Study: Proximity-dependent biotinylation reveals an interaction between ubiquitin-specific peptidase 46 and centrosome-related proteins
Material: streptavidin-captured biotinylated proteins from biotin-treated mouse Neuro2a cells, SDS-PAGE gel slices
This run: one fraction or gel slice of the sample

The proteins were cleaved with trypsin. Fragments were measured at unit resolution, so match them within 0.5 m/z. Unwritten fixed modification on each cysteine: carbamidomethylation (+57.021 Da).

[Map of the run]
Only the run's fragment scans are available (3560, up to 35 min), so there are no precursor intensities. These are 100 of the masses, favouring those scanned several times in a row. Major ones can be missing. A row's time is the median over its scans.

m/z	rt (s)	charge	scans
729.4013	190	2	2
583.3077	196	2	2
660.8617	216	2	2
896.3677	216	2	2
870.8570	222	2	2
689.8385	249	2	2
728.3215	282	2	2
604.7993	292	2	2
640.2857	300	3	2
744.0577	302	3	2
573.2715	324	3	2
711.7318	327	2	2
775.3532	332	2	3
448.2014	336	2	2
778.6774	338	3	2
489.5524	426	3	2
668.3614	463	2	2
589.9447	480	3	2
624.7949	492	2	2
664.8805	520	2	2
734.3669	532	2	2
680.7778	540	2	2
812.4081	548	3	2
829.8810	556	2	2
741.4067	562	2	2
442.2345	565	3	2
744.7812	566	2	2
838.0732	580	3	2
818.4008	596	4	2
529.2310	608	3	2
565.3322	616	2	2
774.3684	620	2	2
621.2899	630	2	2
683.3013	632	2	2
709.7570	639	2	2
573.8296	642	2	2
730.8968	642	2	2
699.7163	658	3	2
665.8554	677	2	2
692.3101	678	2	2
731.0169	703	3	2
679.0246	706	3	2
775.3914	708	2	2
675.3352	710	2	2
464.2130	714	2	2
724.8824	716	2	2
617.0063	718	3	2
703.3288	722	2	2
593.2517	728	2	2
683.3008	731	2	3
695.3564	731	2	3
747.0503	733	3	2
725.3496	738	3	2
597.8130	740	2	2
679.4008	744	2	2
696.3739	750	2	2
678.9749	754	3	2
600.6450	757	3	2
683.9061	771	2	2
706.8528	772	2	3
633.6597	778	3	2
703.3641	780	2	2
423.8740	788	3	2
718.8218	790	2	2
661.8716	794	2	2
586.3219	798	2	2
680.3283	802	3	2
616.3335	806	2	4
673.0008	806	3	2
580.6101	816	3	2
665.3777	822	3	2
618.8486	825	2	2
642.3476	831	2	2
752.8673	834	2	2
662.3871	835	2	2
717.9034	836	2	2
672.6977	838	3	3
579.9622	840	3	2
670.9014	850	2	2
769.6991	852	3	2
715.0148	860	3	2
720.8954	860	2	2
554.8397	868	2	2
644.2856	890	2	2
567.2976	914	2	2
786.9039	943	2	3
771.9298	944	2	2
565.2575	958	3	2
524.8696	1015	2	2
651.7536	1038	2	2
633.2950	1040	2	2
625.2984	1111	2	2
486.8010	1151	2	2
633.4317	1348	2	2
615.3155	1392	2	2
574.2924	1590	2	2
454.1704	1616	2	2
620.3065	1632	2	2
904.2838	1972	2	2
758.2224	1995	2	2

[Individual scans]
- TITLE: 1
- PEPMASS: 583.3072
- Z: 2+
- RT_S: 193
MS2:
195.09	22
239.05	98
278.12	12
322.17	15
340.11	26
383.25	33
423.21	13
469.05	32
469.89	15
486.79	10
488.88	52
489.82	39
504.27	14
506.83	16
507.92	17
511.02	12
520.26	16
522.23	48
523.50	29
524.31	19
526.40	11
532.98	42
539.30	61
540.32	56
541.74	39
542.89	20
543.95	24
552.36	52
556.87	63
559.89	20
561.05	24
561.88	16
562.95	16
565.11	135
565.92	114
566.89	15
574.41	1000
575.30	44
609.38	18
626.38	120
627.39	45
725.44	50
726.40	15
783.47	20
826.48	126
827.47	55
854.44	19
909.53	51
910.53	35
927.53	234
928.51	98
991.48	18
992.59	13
Match: THTTVSGVAHR 99%
Explained peaks: 239.05 -> b2, 340.11 -> b3, 383.25 -> y3, 532.98 -> y10++, 539.30 -> y5, 540.32 -> b5, 574.41 -> precursor-H2O++, 626.38 -> y6, 725.44 -> y7, 726.40 -> y7 isotope, 783.47 -> b8, 826.48 -> y8, 827.47 -> y8 isotope, 854.44 -> b9, 909.53 -> y9-H2O, 927.53 -> y9, 928.51 -> y9 isotope, 991.48 -> b10, 992.59 -> b10 isotope

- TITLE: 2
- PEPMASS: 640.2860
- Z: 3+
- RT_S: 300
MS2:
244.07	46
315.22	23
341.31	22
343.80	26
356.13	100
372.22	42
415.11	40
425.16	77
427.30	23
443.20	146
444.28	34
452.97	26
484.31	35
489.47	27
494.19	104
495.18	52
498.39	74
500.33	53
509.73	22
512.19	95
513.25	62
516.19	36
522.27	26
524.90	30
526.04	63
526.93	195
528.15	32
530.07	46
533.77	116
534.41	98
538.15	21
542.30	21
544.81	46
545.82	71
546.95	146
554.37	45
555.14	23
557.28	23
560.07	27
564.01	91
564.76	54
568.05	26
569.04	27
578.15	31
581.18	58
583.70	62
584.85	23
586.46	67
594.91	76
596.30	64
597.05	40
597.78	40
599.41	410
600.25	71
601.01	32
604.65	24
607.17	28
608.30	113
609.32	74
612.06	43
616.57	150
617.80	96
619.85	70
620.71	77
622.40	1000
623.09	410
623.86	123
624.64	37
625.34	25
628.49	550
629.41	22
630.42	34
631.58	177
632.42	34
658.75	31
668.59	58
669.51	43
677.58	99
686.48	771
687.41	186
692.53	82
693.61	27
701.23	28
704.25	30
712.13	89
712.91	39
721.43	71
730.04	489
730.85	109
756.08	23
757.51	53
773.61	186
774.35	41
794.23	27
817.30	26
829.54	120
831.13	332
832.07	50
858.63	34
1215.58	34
Match: EEDSSSSMAHTASVQGAPK 99%
Explained peaks: 244.07 -> y2, 315.22 -> y3, 356.13 -> b3-H2O, 372.22 -> y4, 443.20 -> b4-H2O, 444.28 -> b4-H2O isotope, 500.33 -> y5, 533.77 -> y11++, 599.41 -> y6 or y12++, 608.30 -> b12-H2O++, 677.58 -> y14-H2O++, 686.48 -> y7 or y14++, 704.25 -> b7-H2O, 730.04 -> y15++, 757.51 -> y8, 773.61 -> y16++, 829.54 -> b17-H2O++, 831.13 -> y17++

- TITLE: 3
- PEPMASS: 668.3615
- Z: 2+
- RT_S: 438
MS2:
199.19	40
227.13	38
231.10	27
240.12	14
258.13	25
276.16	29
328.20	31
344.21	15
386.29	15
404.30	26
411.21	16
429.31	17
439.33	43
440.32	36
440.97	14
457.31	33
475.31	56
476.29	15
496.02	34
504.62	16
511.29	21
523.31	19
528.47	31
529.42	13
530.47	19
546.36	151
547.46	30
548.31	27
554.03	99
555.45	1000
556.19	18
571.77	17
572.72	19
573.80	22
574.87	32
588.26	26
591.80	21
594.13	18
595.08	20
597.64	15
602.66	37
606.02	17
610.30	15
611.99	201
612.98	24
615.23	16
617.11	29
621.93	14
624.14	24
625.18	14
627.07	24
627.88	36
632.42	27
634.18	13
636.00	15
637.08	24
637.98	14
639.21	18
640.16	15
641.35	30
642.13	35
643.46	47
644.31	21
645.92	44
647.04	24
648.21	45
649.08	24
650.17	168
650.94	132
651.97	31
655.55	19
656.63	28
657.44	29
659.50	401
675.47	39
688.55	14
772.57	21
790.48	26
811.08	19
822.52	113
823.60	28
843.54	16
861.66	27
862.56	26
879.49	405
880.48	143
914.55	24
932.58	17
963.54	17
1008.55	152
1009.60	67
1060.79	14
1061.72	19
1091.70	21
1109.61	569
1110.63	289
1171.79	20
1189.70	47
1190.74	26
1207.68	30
Match: IITEGFEAAKEK 99%
Explained peaks: 199.19 -> a2, 227.13 -> b2, 258.13 -> y2-H2O, 276.16 -> y2, 328.20 -> b3, 404.30 -> y3, 439.33 -> b4-H2O, 475.31 -> y4, 476.29 -> y4 isotope, 546.36 -> y5, 547.46 -> y5 isotope, 555.45 -> y10++, 611.99 -> y11++, 643.46 -> b6-H2O, 644.31 -> b6-H2O isotope, 657.44 -> y6-H2O, 659.50 -> precursor-H2O++, 675.47 -> y6, 790.48 -> b7, 822.52 -> y7, 823.60 -> y7 isotope, 879.49 -> y8, 880.48 -> y8 isotope, 914.55 -> b9-H2O, 1008.55 -> y9, 1009.60 -> y9 isotope, 1109.61 -> y10, 1110.63 -> y10 isotope, 1189.70 -> b11, 1190.74 -> b11 isotope

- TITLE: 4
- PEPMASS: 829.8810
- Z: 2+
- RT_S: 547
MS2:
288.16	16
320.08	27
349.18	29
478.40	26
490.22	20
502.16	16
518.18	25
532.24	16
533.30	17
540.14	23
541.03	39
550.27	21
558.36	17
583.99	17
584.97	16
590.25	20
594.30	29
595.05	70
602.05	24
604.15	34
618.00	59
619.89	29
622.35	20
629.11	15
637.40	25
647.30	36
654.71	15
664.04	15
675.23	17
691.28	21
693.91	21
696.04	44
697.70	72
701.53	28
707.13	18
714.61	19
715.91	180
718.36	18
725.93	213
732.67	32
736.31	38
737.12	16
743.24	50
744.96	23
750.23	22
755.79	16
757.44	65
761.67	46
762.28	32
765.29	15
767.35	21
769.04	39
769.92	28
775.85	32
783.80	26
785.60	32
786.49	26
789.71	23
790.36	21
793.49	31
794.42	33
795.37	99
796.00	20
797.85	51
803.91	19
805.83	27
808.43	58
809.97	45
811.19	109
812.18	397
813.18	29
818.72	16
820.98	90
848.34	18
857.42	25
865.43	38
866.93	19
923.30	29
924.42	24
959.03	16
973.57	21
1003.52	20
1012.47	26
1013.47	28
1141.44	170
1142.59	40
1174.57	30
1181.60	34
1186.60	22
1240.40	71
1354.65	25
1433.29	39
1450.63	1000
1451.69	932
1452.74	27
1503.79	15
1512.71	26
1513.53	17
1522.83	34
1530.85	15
Match: HAPLVEFEEEESDK 99%
Explained peaks: 349.18 -> y3, 490.22 -> a5, 518.18 -> b5, 647.30 -> b6, 725.93 -> y12++, 736.31 -> y6, 737.12 -> y6 isotope, 794.42 -> b7, 820.98 -> precursor-H2O++, 865.43 -> y7, 923.30 -> b8, 1012.47 -> y8, 1141.44 -> y9, 1142.59 -> y9 isotope, 1181.60 -> b10, 1240.40 -> y10, 1450.63 -> y12, 1451.69 -> y12 isotope, 1512.71 -> b13, 1513.53 -> b13 isotope

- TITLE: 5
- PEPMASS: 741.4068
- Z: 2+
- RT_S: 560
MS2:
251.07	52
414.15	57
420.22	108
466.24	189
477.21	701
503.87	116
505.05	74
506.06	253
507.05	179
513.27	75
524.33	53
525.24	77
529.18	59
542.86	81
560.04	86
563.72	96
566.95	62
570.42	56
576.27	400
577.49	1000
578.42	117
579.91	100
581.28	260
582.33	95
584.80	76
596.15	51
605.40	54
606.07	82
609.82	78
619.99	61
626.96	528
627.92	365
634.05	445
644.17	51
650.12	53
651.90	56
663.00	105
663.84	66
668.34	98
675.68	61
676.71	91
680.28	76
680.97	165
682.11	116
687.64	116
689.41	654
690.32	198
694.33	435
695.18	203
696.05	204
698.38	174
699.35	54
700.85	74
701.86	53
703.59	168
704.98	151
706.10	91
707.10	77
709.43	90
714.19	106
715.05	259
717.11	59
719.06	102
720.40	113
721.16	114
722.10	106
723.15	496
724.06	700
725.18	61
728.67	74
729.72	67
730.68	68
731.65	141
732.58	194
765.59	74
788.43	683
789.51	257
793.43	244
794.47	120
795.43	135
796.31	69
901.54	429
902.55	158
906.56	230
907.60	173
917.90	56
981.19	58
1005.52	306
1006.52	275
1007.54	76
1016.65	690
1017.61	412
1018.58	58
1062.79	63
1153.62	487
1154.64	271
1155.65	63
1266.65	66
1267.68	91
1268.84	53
Match: SQIHDIVLVGGSTR 99%
Explained peaks: 420.22 -> y4, 466.24 -> b4, 477.21 -> y5, 576.27 -> y6, 577.49 -> y11++, 581.28 -> b5, 582.33 -> b5 isotope, 634.05 -> y12++, 689.41 -> y7, 690.32 -> y7 isotope, 694.33 -> b6, 695.18 -> b6 isotope, 732.58 -> precursor-H2O++, 788.43 -> y8, 789.51 -> y8 isotope, 793.43 -> b7, 794.47 -> b7 isotope, 901.54 -> y9, 902.55 -> y9 isotope, 906.56 -> b8, 1005.52 -> b9, 1016.65 -> y10, 1017.61 -> y10 isotope, 1153.62 -> y11, 1154.64 -> y11 isotope, 1266.65 -> y12

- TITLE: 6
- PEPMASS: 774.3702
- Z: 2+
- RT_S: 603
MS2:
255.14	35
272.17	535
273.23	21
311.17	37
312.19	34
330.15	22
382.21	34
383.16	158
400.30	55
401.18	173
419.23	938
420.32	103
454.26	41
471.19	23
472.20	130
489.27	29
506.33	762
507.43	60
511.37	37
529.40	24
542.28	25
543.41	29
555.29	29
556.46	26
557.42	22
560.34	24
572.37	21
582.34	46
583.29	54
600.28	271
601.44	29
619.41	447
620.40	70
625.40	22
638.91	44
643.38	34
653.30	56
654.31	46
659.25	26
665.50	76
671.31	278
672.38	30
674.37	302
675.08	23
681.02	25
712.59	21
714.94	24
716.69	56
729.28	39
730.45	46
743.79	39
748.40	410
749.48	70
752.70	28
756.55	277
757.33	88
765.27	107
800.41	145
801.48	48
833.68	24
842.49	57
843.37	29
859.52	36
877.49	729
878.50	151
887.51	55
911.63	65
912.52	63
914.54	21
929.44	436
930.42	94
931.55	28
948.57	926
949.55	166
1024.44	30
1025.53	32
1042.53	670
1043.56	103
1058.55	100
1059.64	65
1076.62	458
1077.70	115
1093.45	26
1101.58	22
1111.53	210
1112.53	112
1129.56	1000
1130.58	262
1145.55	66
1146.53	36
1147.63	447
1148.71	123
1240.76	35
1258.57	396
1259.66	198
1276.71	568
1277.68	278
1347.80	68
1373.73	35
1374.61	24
Match: AEAEAQAEELSFPR 99%
Explained peaks: 272.17 -> b3 or y2, 383.16 -> b4-H2O, 401.18 -> b4, 419.23 -> y3, 420.32 -> y3 isotope, 454.26 -> b5-H2O, 472.20 -> b5, 489.27 -> y4-NH3, 506.33 -> y4, 507.43 -> y4 isotope, 572.37 -> a6, 582.34 -> b6-H2O, 583.29 -> b6-NH3, 600.28 -> b6, 619.41 -> y5, 620.40 -> y5 isotope, 643.38 -> a7, 653.30 -> b7-H2O, 671.31 -> b7, 672.38 -> b7 isotope, 674.37 -> y12++, 730.45 -> y6-H2O, 748.40 -> y6, 749.48 -> y6 isotope, 765.27 -> precursor-H2O++, 800.41 -> b8, 801.48 -> b8 isotope, 859.52 -> y7-H2O, 877.49 -> y7, 878.50 -> y7 isotope, 929.44 -> b9, 930.42 -> b9 isotope, 948.57 -> y8, 949.55 -> y8 isotope, 1024.44 -> b10-H2O, 1025.53 -> b10-NH3, 1042.53 -> b10, 1043.56 -> b10 isotope, 1058.55 -> y9-H2O, 1076.62 -> y9, 1077.70 -> y9 isotope, 1101.58 -> a11, 1111.53 -> b11-H2O, 1129.56 -> b11, 1147.63 -> y10, 1148.71 -> y10 isotope, 1258.57 -> b12-H2O, 1276.71 -> y11, 1277.68 -> y11 isotope, 1347.80 -> y12, 1373.73 -> b13, 1374.61 -> b13 isotope

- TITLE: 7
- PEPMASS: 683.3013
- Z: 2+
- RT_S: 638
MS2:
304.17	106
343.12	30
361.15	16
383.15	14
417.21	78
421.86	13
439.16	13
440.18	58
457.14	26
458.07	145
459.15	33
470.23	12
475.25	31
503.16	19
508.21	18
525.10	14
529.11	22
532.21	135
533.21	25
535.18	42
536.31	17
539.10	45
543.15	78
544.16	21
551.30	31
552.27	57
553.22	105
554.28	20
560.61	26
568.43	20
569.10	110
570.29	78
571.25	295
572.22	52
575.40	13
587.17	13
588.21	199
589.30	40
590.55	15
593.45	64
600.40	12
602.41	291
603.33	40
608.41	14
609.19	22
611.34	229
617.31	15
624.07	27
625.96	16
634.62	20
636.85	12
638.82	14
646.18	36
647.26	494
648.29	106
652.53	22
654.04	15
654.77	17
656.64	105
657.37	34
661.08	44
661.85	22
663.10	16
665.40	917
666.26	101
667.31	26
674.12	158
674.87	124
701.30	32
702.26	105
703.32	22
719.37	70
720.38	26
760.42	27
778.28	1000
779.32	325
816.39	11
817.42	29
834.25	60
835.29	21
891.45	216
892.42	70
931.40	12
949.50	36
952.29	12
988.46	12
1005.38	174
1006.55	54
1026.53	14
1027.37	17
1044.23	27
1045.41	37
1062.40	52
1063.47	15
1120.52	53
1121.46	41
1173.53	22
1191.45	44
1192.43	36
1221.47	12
Match: GSTDNLMDDIER 99%
Explained peaks: 304.17 -> y2, 343.12 -> b4-H2O, 417.21 -> y3, 457.14 -> b5-H2O, 458.07 -> b5-NH3, 459.15 -> b5-NH3 isotope, 475.25 -> b5, 532.21 -> y4, 533.21 -> y4 isotope, 571.25 -> b6-NH3, 572.22 -> b6-NH3 isotope, 588.21 -> b6, 589.30 -> b6 isotope, 602.41 -> y10-H2O++, 611.34 -> y10++, 647.26 -> y5, 648.29 -> y5 isotope, 674.12 -> precursor-H2O++, 701.30 -> b7-H2O, 702.26 -> b7-NH3, 703.32 -> b7-NH3 isotope, 719.37 -> b7, 720.38 -> b7 isotope, 778.28 -> y6, 779.32 -> y6 isotope, 834.25 -> b8, 835.29 -> b8 isotope, 891.45 -> y7, 892.42 -> y7 isotope, 1005.38 -> y8, 1006.55 -> y8 isotope, 1045.41 -> b10-NH3, 1062.40 -> b10, 1063.47 -> b10 isotope, 1120.52 -> y9, 1121.46 -> y9 isotope, 1173.53 -> b11-H2O, 1191.45 -> b11, 1192.43 -> b11 isotope

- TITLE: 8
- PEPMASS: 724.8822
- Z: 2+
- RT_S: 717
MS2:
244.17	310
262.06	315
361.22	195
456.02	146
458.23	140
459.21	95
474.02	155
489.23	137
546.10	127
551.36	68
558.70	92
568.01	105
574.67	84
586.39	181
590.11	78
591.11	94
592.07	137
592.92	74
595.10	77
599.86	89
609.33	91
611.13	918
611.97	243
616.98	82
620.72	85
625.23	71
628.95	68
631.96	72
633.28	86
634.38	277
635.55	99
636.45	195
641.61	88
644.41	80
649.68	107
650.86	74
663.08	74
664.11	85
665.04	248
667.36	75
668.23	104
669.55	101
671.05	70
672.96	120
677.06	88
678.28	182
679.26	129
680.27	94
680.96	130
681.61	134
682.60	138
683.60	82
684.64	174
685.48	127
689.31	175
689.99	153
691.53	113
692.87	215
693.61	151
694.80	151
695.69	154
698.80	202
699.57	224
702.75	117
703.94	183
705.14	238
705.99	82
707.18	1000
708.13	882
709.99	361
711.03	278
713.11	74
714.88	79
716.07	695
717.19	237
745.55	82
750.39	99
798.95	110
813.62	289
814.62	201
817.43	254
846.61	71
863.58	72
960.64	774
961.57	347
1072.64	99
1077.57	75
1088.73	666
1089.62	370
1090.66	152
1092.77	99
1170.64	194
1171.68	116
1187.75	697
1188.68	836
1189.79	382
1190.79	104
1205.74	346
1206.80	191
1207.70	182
Match: NM(+15.99)VQFNLQTLPK 99%
Explained peaks: 244.17 -> y2 or b2-H2O, 262.06 -> b2, 361.22 -> b3, 489.23 -> b4, 586.39 -> y5, 636.45 -> b5, 699.57 -> y6, 716.07 -> precursor-H2O++, 750.39 -> b6, 813.62 -> y7, 846.61 -> b7-NH3, 863.58 -> b7, 960.64 -> y8, 961.57 -> y8 isotope, 1088.73 -> y9, 1089.62 -> y9 isotope, 1187.75 -> y10, 1188.68 -> b10-NH3, 1189.79 -> b10-NH3 isotope, 1205.74 -> b10, 1206.80 -> b10 isotope

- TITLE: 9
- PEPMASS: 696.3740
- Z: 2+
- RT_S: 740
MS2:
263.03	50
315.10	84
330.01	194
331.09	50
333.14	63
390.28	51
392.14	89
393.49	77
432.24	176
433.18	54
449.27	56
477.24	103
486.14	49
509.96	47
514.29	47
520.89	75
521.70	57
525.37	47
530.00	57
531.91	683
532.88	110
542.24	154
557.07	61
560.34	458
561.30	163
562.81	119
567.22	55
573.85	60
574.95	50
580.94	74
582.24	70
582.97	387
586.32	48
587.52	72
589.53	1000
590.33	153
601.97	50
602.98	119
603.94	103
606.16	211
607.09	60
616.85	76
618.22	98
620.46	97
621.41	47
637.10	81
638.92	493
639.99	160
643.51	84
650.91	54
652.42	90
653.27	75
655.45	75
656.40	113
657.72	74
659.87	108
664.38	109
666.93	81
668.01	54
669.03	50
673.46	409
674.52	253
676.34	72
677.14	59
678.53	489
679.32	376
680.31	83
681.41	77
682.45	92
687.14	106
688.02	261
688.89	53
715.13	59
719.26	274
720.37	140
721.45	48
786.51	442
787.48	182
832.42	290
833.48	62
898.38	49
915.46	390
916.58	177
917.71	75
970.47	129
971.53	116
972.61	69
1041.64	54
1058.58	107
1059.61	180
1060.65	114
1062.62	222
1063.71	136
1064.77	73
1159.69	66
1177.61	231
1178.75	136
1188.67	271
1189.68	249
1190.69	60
Match: DVDFELIKVEGK 99%
Explained peaks: 330.01 -> b3, 333.14 -> y3, 432.24 -> y4, 433.18 -> y4 isotope, 477.24 -> b4, 531.91 -> y9++, 560.34 -> y5, 561.30 -> y5 isotope, 589.53 -> y10++, 606.16 -> b5, 607.09 -> b5 isotope, 638.92 -> y11++, 655.45 -> y6-H2O, 656.40 -> y6-NH3, 673.46 -> y6, 719.26 -> b6, 720.37 -> b6 isotope, 786.51 -> y7, 787.48 -> y7 isotope, 832.42 -> b7, 833.48 -> b7 isotope, 915.46 -> y8, 916.58 -> y8 isotope, 1041.64 -> b9-H2O, 1059.61 -> b9, 1060.65 -> b9 isotope, 1062.62 -> y9, 1063.71 -> y9 isotope, 1159.69 -> y10-H2O, 1177.61 -> y10, 1178.75 -> y10 isotope, 1188.67 -> b10, 1189.68 -> b10 isotope

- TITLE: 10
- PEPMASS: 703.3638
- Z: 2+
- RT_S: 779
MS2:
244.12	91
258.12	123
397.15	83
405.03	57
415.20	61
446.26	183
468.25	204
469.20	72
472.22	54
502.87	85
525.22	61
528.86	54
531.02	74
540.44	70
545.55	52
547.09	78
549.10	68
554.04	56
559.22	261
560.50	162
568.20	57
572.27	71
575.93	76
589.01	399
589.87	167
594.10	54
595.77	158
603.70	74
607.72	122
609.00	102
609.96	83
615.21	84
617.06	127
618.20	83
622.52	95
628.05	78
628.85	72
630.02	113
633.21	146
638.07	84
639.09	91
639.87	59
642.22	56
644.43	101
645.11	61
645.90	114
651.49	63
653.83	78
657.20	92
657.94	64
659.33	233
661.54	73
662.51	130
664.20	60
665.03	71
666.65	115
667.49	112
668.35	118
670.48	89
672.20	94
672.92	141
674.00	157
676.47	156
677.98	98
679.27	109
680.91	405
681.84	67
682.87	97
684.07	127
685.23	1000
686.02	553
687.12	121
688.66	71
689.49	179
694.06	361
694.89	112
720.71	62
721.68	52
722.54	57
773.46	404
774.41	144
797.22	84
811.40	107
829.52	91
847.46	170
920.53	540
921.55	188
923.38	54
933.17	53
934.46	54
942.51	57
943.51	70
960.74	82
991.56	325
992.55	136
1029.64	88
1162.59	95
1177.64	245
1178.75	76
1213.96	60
Match: EVGEAFTILSDPK 99%
Explained peaks: 244.12 -> y2, 258.12 -> a3, 397.15 -> b4-H2O, 415.20 -> b4, 446.26 -> y4, 468.25 -> b5-H2O, 559.22 -> y5, 615.21 -> b6-H2O, 633.21 -> b6, 639.09 -> y12++, 694.06 -> precursor-H2O++, 773.46 -> y7, 774.41 -> y7 isotope, 829.52 -> b8-H2O, 847.46 -> b8, 920.53 -> y8, 921.55 -> y8 isotope, 942.51 -> b9-H2O, 991.56 -> y9, 992.55 -> y9 isotope, 1029.64 -> b10-H2O, 1162.59 -> b11, 1177.64 -> y11, 1178.75 -> y11 isotope

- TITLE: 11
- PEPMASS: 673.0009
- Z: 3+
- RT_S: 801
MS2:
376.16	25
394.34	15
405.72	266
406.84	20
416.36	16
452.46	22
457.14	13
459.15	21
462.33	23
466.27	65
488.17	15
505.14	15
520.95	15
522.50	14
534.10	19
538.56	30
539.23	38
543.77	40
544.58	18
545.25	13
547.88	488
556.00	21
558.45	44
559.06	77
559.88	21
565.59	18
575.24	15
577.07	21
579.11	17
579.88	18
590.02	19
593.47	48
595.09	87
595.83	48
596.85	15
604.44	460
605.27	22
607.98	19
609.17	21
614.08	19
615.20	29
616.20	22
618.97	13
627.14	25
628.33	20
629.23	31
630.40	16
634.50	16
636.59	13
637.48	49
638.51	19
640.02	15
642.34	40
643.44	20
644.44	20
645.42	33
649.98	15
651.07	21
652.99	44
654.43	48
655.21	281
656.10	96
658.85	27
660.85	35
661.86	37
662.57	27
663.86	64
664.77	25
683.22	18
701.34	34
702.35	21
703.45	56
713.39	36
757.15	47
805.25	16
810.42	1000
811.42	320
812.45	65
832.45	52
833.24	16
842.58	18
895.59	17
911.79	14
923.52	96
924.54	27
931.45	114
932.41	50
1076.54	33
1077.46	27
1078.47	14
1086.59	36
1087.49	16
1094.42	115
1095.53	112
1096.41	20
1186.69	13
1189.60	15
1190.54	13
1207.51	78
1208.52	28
Match: ECSQPVMVYIPPQAELR 99%
Explained peaks: 405.72 -> y7++, 462.33 -> y8++, 543.77 -> y9++, 547.88 -> b9++, 593.47 -> y10++, 595.09 -> b10-H2O++, 604.44 -> b10++, 658.85 -> y11++, 713.39 -> y6, 810.42 -> y7, 811.42 -> y7 isotope, 832.45 -> b7, 923.52 -> y8, 924.54 -> y8 isotope, 931.45 -> b8, 932.41 -> b8 isotope, 1086.59 -> y9, 1087.49 -> y9 isotope, 1094.42 -> b9, 1207.51 -> b10, 1208.52 -> b10 isotope

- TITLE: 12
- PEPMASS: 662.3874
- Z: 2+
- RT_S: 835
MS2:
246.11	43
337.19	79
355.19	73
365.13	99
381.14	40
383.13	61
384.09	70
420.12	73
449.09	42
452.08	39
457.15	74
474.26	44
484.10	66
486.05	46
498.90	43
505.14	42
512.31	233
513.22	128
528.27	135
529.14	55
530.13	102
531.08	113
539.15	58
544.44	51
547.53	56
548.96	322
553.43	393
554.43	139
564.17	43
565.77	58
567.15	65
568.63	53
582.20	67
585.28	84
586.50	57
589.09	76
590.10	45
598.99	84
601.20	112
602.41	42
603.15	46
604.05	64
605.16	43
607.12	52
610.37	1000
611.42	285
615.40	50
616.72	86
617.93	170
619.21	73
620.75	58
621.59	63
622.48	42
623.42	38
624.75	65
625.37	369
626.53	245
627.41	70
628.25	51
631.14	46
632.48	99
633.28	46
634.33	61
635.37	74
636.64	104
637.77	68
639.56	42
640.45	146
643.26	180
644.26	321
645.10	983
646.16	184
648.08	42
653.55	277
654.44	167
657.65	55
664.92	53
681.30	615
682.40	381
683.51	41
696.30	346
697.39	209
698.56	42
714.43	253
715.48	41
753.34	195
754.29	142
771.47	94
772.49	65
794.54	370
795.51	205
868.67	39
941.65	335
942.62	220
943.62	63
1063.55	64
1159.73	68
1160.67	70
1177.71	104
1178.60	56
Match: (-17.03)-QGTIFLAGPPLVK 99%
Explained peaks: 246.11 -> y2, 355.19 -> a4, 365.13 -> b4-H2O, 383.13 -> b4, 512.31 -> b5-H2O, 553.43 -> y5, 554.43 -> y5 isotope, 610.37 -> y6, 611.42 -> y6 isotope, 615.40 -> a6, 625.37 -> b6-H2O, 643.26 -> b6, 653.55 -> precursor-H2O++, 681.30 -> y7, 696.30 -> b7-H2O, 714.43 -> b7, 715.48 -> b7 isotope, 753.34 -> b8-H2O, 771.47 -> b8, 794.54 -> y8, 795.51 -> y8 isotope, 941.65 -> y9, 942.62 -> y9 isotope, 1159.73 -> b12-H2O, 1160.67 -> b12-NH3, 1177.71 -> b12, 1178.60 -> b12 isotope

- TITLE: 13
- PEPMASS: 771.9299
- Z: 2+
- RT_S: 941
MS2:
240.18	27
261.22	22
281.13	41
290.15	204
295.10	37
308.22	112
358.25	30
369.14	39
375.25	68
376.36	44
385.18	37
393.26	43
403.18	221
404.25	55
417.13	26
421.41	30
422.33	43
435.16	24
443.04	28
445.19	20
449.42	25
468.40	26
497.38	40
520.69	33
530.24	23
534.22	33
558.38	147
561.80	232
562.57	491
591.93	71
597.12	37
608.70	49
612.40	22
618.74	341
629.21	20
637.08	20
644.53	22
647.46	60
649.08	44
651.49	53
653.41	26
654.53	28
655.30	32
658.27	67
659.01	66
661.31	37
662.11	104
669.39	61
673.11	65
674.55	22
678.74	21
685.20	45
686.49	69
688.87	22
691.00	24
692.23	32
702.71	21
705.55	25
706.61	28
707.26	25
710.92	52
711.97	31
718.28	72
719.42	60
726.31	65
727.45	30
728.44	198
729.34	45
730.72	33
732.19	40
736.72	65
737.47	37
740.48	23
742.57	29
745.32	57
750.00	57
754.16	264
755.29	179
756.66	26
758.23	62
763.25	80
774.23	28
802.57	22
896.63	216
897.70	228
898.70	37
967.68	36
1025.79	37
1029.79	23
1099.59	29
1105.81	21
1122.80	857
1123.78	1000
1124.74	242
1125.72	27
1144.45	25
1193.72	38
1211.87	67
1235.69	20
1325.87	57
Match: GYSLPEPIQLLNAK 99%
Explained peaks: 290.15 -> b3-H2O, 308.22 -> b3, 393.26 -> a4, 403.18 -> b4-H2O, 404.25 -> b4-H2O isotope, 421.41 -> b4, 558.38 -> y5, 561.80 -> y10++, 618.74 -> y11++, 647.46 -> b6, 662.11 -> y12++, 686.49 -> y6, 763.25 -> precursor-H2O++, 896.63 -> y8, 1122.80 -> y10, 1193.72 -> b11-H2O, 1211.87 -> b11, 1325.87 -> b12

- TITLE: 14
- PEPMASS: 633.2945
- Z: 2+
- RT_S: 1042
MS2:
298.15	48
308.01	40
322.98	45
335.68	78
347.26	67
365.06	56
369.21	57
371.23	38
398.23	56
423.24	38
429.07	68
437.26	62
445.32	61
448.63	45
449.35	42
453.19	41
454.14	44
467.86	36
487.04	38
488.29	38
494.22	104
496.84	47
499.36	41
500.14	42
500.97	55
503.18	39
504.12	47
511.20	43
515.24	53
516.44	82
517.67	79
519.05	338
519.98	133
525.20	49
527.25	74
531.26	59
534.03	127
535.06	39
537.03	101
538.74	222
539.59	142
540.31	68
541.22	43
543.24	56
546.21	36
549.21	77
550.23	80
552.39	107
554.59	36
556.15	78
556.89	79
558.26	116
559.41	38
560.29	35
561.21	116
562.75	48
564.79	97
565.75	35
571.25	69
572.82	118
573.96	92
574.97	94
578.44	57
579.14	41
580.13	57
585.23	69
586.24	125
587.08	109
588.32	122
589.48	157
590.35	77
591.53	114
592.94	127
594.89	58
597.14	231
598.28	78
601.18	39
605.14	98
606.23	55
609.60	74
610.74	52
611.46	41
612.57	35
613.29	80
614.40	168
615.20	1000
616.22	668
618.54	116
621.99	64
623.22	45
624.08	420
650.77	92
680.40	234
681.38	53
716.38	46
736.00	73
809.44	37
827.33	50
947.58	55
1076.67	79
Match: (+42.01)-M(+15.99)EGPLSVFGDR 90%
Explained peaks: 347.26 -> y3, 494.22 -> y4, 538.74 -> y10++, 558.26 -> a5, 586.24 -> b5, 624.08 -> precursor-H2O++, 680.40 -> y6, 681.38 -> y6 isotope, 947.58 -> y9

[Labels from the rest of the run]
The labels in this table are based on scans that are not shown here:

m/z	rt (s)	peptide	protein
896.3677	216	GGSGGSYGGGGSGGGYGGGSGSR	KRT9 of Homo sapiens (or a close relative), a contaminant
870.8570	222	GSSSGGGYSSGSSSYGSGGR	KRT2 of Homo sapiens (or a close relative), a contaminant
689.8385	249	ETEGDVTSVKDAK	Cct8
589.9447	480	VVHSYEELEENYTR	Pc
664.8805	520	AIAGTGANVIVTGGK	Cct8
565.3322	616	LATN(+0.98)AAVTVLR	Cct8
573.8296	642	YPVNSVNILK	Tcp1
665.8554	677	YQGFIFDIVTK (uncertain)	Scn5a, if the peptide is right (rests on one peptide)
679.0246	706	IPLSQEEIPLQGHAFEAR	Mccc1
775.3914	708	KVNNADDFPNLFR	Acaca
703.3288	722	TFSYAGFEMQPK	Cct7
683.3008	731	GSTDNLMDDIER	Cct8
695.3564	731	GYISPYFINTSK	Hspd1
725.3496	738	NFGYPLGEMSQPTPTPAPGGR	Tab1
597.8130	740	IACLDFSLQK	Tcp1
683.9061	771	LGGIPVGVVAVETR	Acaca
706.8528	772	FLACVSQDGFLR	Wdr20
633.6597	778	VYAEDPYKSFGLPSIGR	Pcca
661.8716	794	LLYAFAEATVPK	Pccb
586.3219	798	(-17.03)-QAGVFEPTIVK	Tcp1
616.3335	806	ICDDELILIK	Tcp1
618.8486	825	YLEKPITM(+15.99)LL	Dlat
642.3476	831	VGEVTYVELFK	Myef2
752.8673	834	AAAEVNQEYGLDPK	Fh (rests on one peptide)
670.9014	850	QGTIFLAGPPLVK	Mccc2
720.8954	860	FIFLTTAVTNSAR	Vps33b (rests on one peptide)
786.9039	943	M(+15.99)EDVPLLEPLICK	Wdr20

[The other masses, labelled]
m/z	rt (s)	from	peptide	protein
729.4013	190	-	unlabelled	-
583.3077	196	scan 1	THTTVSGVAHR	Pccb
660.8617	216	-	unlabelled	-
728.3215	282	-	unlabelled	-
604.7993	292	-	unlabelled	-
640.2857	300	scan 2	EEDSSSSMAHTASVQGAPK	Washc1
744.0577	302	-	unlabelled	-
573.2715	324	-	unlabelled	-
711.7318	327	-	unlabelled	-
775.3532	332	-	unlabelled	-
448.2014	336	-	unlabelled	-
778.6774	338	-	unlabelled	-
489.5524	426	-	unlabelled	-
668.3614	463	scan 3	IITEGFEAAKEK	Cct6a
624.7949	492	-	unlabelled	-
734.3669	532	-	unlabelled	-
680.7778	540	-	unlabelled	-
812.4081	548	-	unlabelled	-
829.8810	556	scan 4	HAPLVEFEEEESDK	Mccc1
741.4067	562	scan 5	SQIHDIVLVGGSTR	Hspa8
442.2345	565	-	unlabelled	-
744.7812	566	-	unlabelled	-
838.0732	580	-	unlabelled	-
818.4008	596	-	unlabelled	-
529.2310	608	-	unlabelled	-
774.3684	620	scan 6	AEAEAQAEELSFPR	Pc
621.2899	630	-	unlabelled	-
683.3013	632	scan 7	GSTDNLMDDIER	Cct8
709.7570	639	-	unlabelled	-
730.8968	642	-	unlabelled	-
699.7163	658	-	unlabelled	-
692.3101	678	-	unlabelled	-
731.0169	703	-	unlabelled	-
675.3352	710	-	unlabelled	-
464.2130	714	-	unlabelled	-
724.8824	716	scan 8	NM(+15.99)VQFNLQTLPK	Eif3d
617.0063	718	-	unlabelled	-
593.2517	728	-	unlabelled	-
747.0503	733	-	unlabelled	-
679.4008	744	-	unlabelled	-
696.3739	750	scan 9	DVDFELIKVEGK	Cct5
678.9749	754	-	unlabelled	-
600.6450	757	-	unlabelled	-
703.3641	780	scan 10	EVGEAFTILSDPK	Dnajc7
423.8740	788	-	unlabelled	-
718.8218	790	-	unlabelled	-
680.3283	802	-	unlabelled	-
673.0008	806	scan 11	ECSQPVMVYIPPQAELR	Acaca
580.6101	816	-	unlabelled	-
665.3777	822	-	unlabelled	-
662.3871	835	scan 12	(-17.03)-QGTIFLAGPPLVK	Mccc2
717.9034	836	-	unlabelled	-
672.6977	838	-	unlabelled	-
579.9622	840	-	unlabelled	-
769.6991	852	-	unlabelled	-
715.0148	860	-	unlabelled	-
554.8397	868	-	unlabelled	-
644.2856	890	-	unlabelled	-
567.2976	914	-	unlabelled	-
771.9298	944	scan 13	GYSLPEPIQLLNAK	birA of Escherichia coli, a contaminant
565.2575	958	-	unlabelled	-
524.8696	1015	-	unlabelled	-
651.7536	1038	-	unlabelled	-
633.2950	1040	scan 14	(+42.01)-M(+15.99)EGPLSVFGDR	Tcp1
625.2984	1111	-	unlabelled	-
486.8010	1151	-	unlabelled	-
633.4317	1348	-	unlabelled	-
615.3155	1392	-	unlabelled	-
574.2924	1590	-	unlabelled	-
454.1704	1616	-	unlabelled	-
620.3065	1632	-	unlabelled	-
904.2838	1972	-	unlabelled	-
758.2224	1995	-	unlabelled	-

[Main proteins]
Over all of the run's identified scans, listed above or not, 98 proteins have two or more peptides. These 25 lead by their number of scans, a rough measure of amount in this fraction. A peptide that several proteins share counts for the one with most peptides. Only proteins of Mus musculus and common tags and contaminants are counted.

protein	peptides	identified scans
T-complex protein 1 subunit theta (Cct8, P42932)	41	69
T-complex protein 1 subunit gamma (Cct3, P80318)	41	68
Acetyl-CoA carboxylase 1 (Acaca, Q5SWU9)	53	65
T-complex protein 1 subunit alpha (Tcp1, P11983)	32	62
Pyruvate carboxylase, mitochondrial (Pc, Q05920)	39	51
T-complex protein 1 subunit epsilon (Cct5, P80316)	29	43
WD repeat-containing protein 20 (Wdr20, Q3UWE6)	23	37
60 kDa heat shock protein, mitochondrial (Hspd1, P63038)	25	36
Methylcrotonoyl-CoA carboxylase subunit alpha, mitochondrial (Mccc1, Q99MR8)	24	35
T-complex protein 1 subunit zeta (Cct6a, P80317)	26	34
Propionyl-CoA carboxylase alpha chain, mitochondrial (Pcca, Q91ZA3)	26	31
Methylcrotonoyl-CoA carboxylase beta chain, mitochondrial (Mccc2, Q3ULD5)	21	29
Probable ATP-dependent RNA helicase DDX5 (Ddx5, Q61656)	22	26
Poly(U)-binding-splicing factor PUF60 (Puf60, Q3UEB3)	18	25
Keratin, type II cytoskeletal 1 (KRT1, P04264, Homo sapiens), a common contaminant	20	23
Heat shock cognate 71 kDa protein (Hspa8, P63017)	19	21
Keratin, type I cytoskeletal 10 (KRT10, P13645, Homo sapiens), a common contaminant	15	19
Propionyl-CoA carboxylase beta chain, mitochondrial (Pccb, Q99MN9)	15	18
Coatomer subunit delta (Arcn1, Q5XJY5)	15	16
Dihydrolipoyllysine-residue acetyltransferase component of pyruvate dehydrogenase complex, mitochondrial (Dlat, Q8BMF4)	9	16
Stress-induced-phosphoprotein 1 (Stip1, Q60864)	13	13
Keratin, type II cytoskeletal 2 epidermal (KRT2, P35908, Homo sapiens), a common contaminant	10	13
Trypsin (P00761, Sus scrofa), a common contaminant	2	12
HAUS augmin-like complex subunit 3 (Haus3, Q8QZX2)	9	11
Polyamine deacetylase HDAC10 (Hdac10, Q6P3E7)	8	11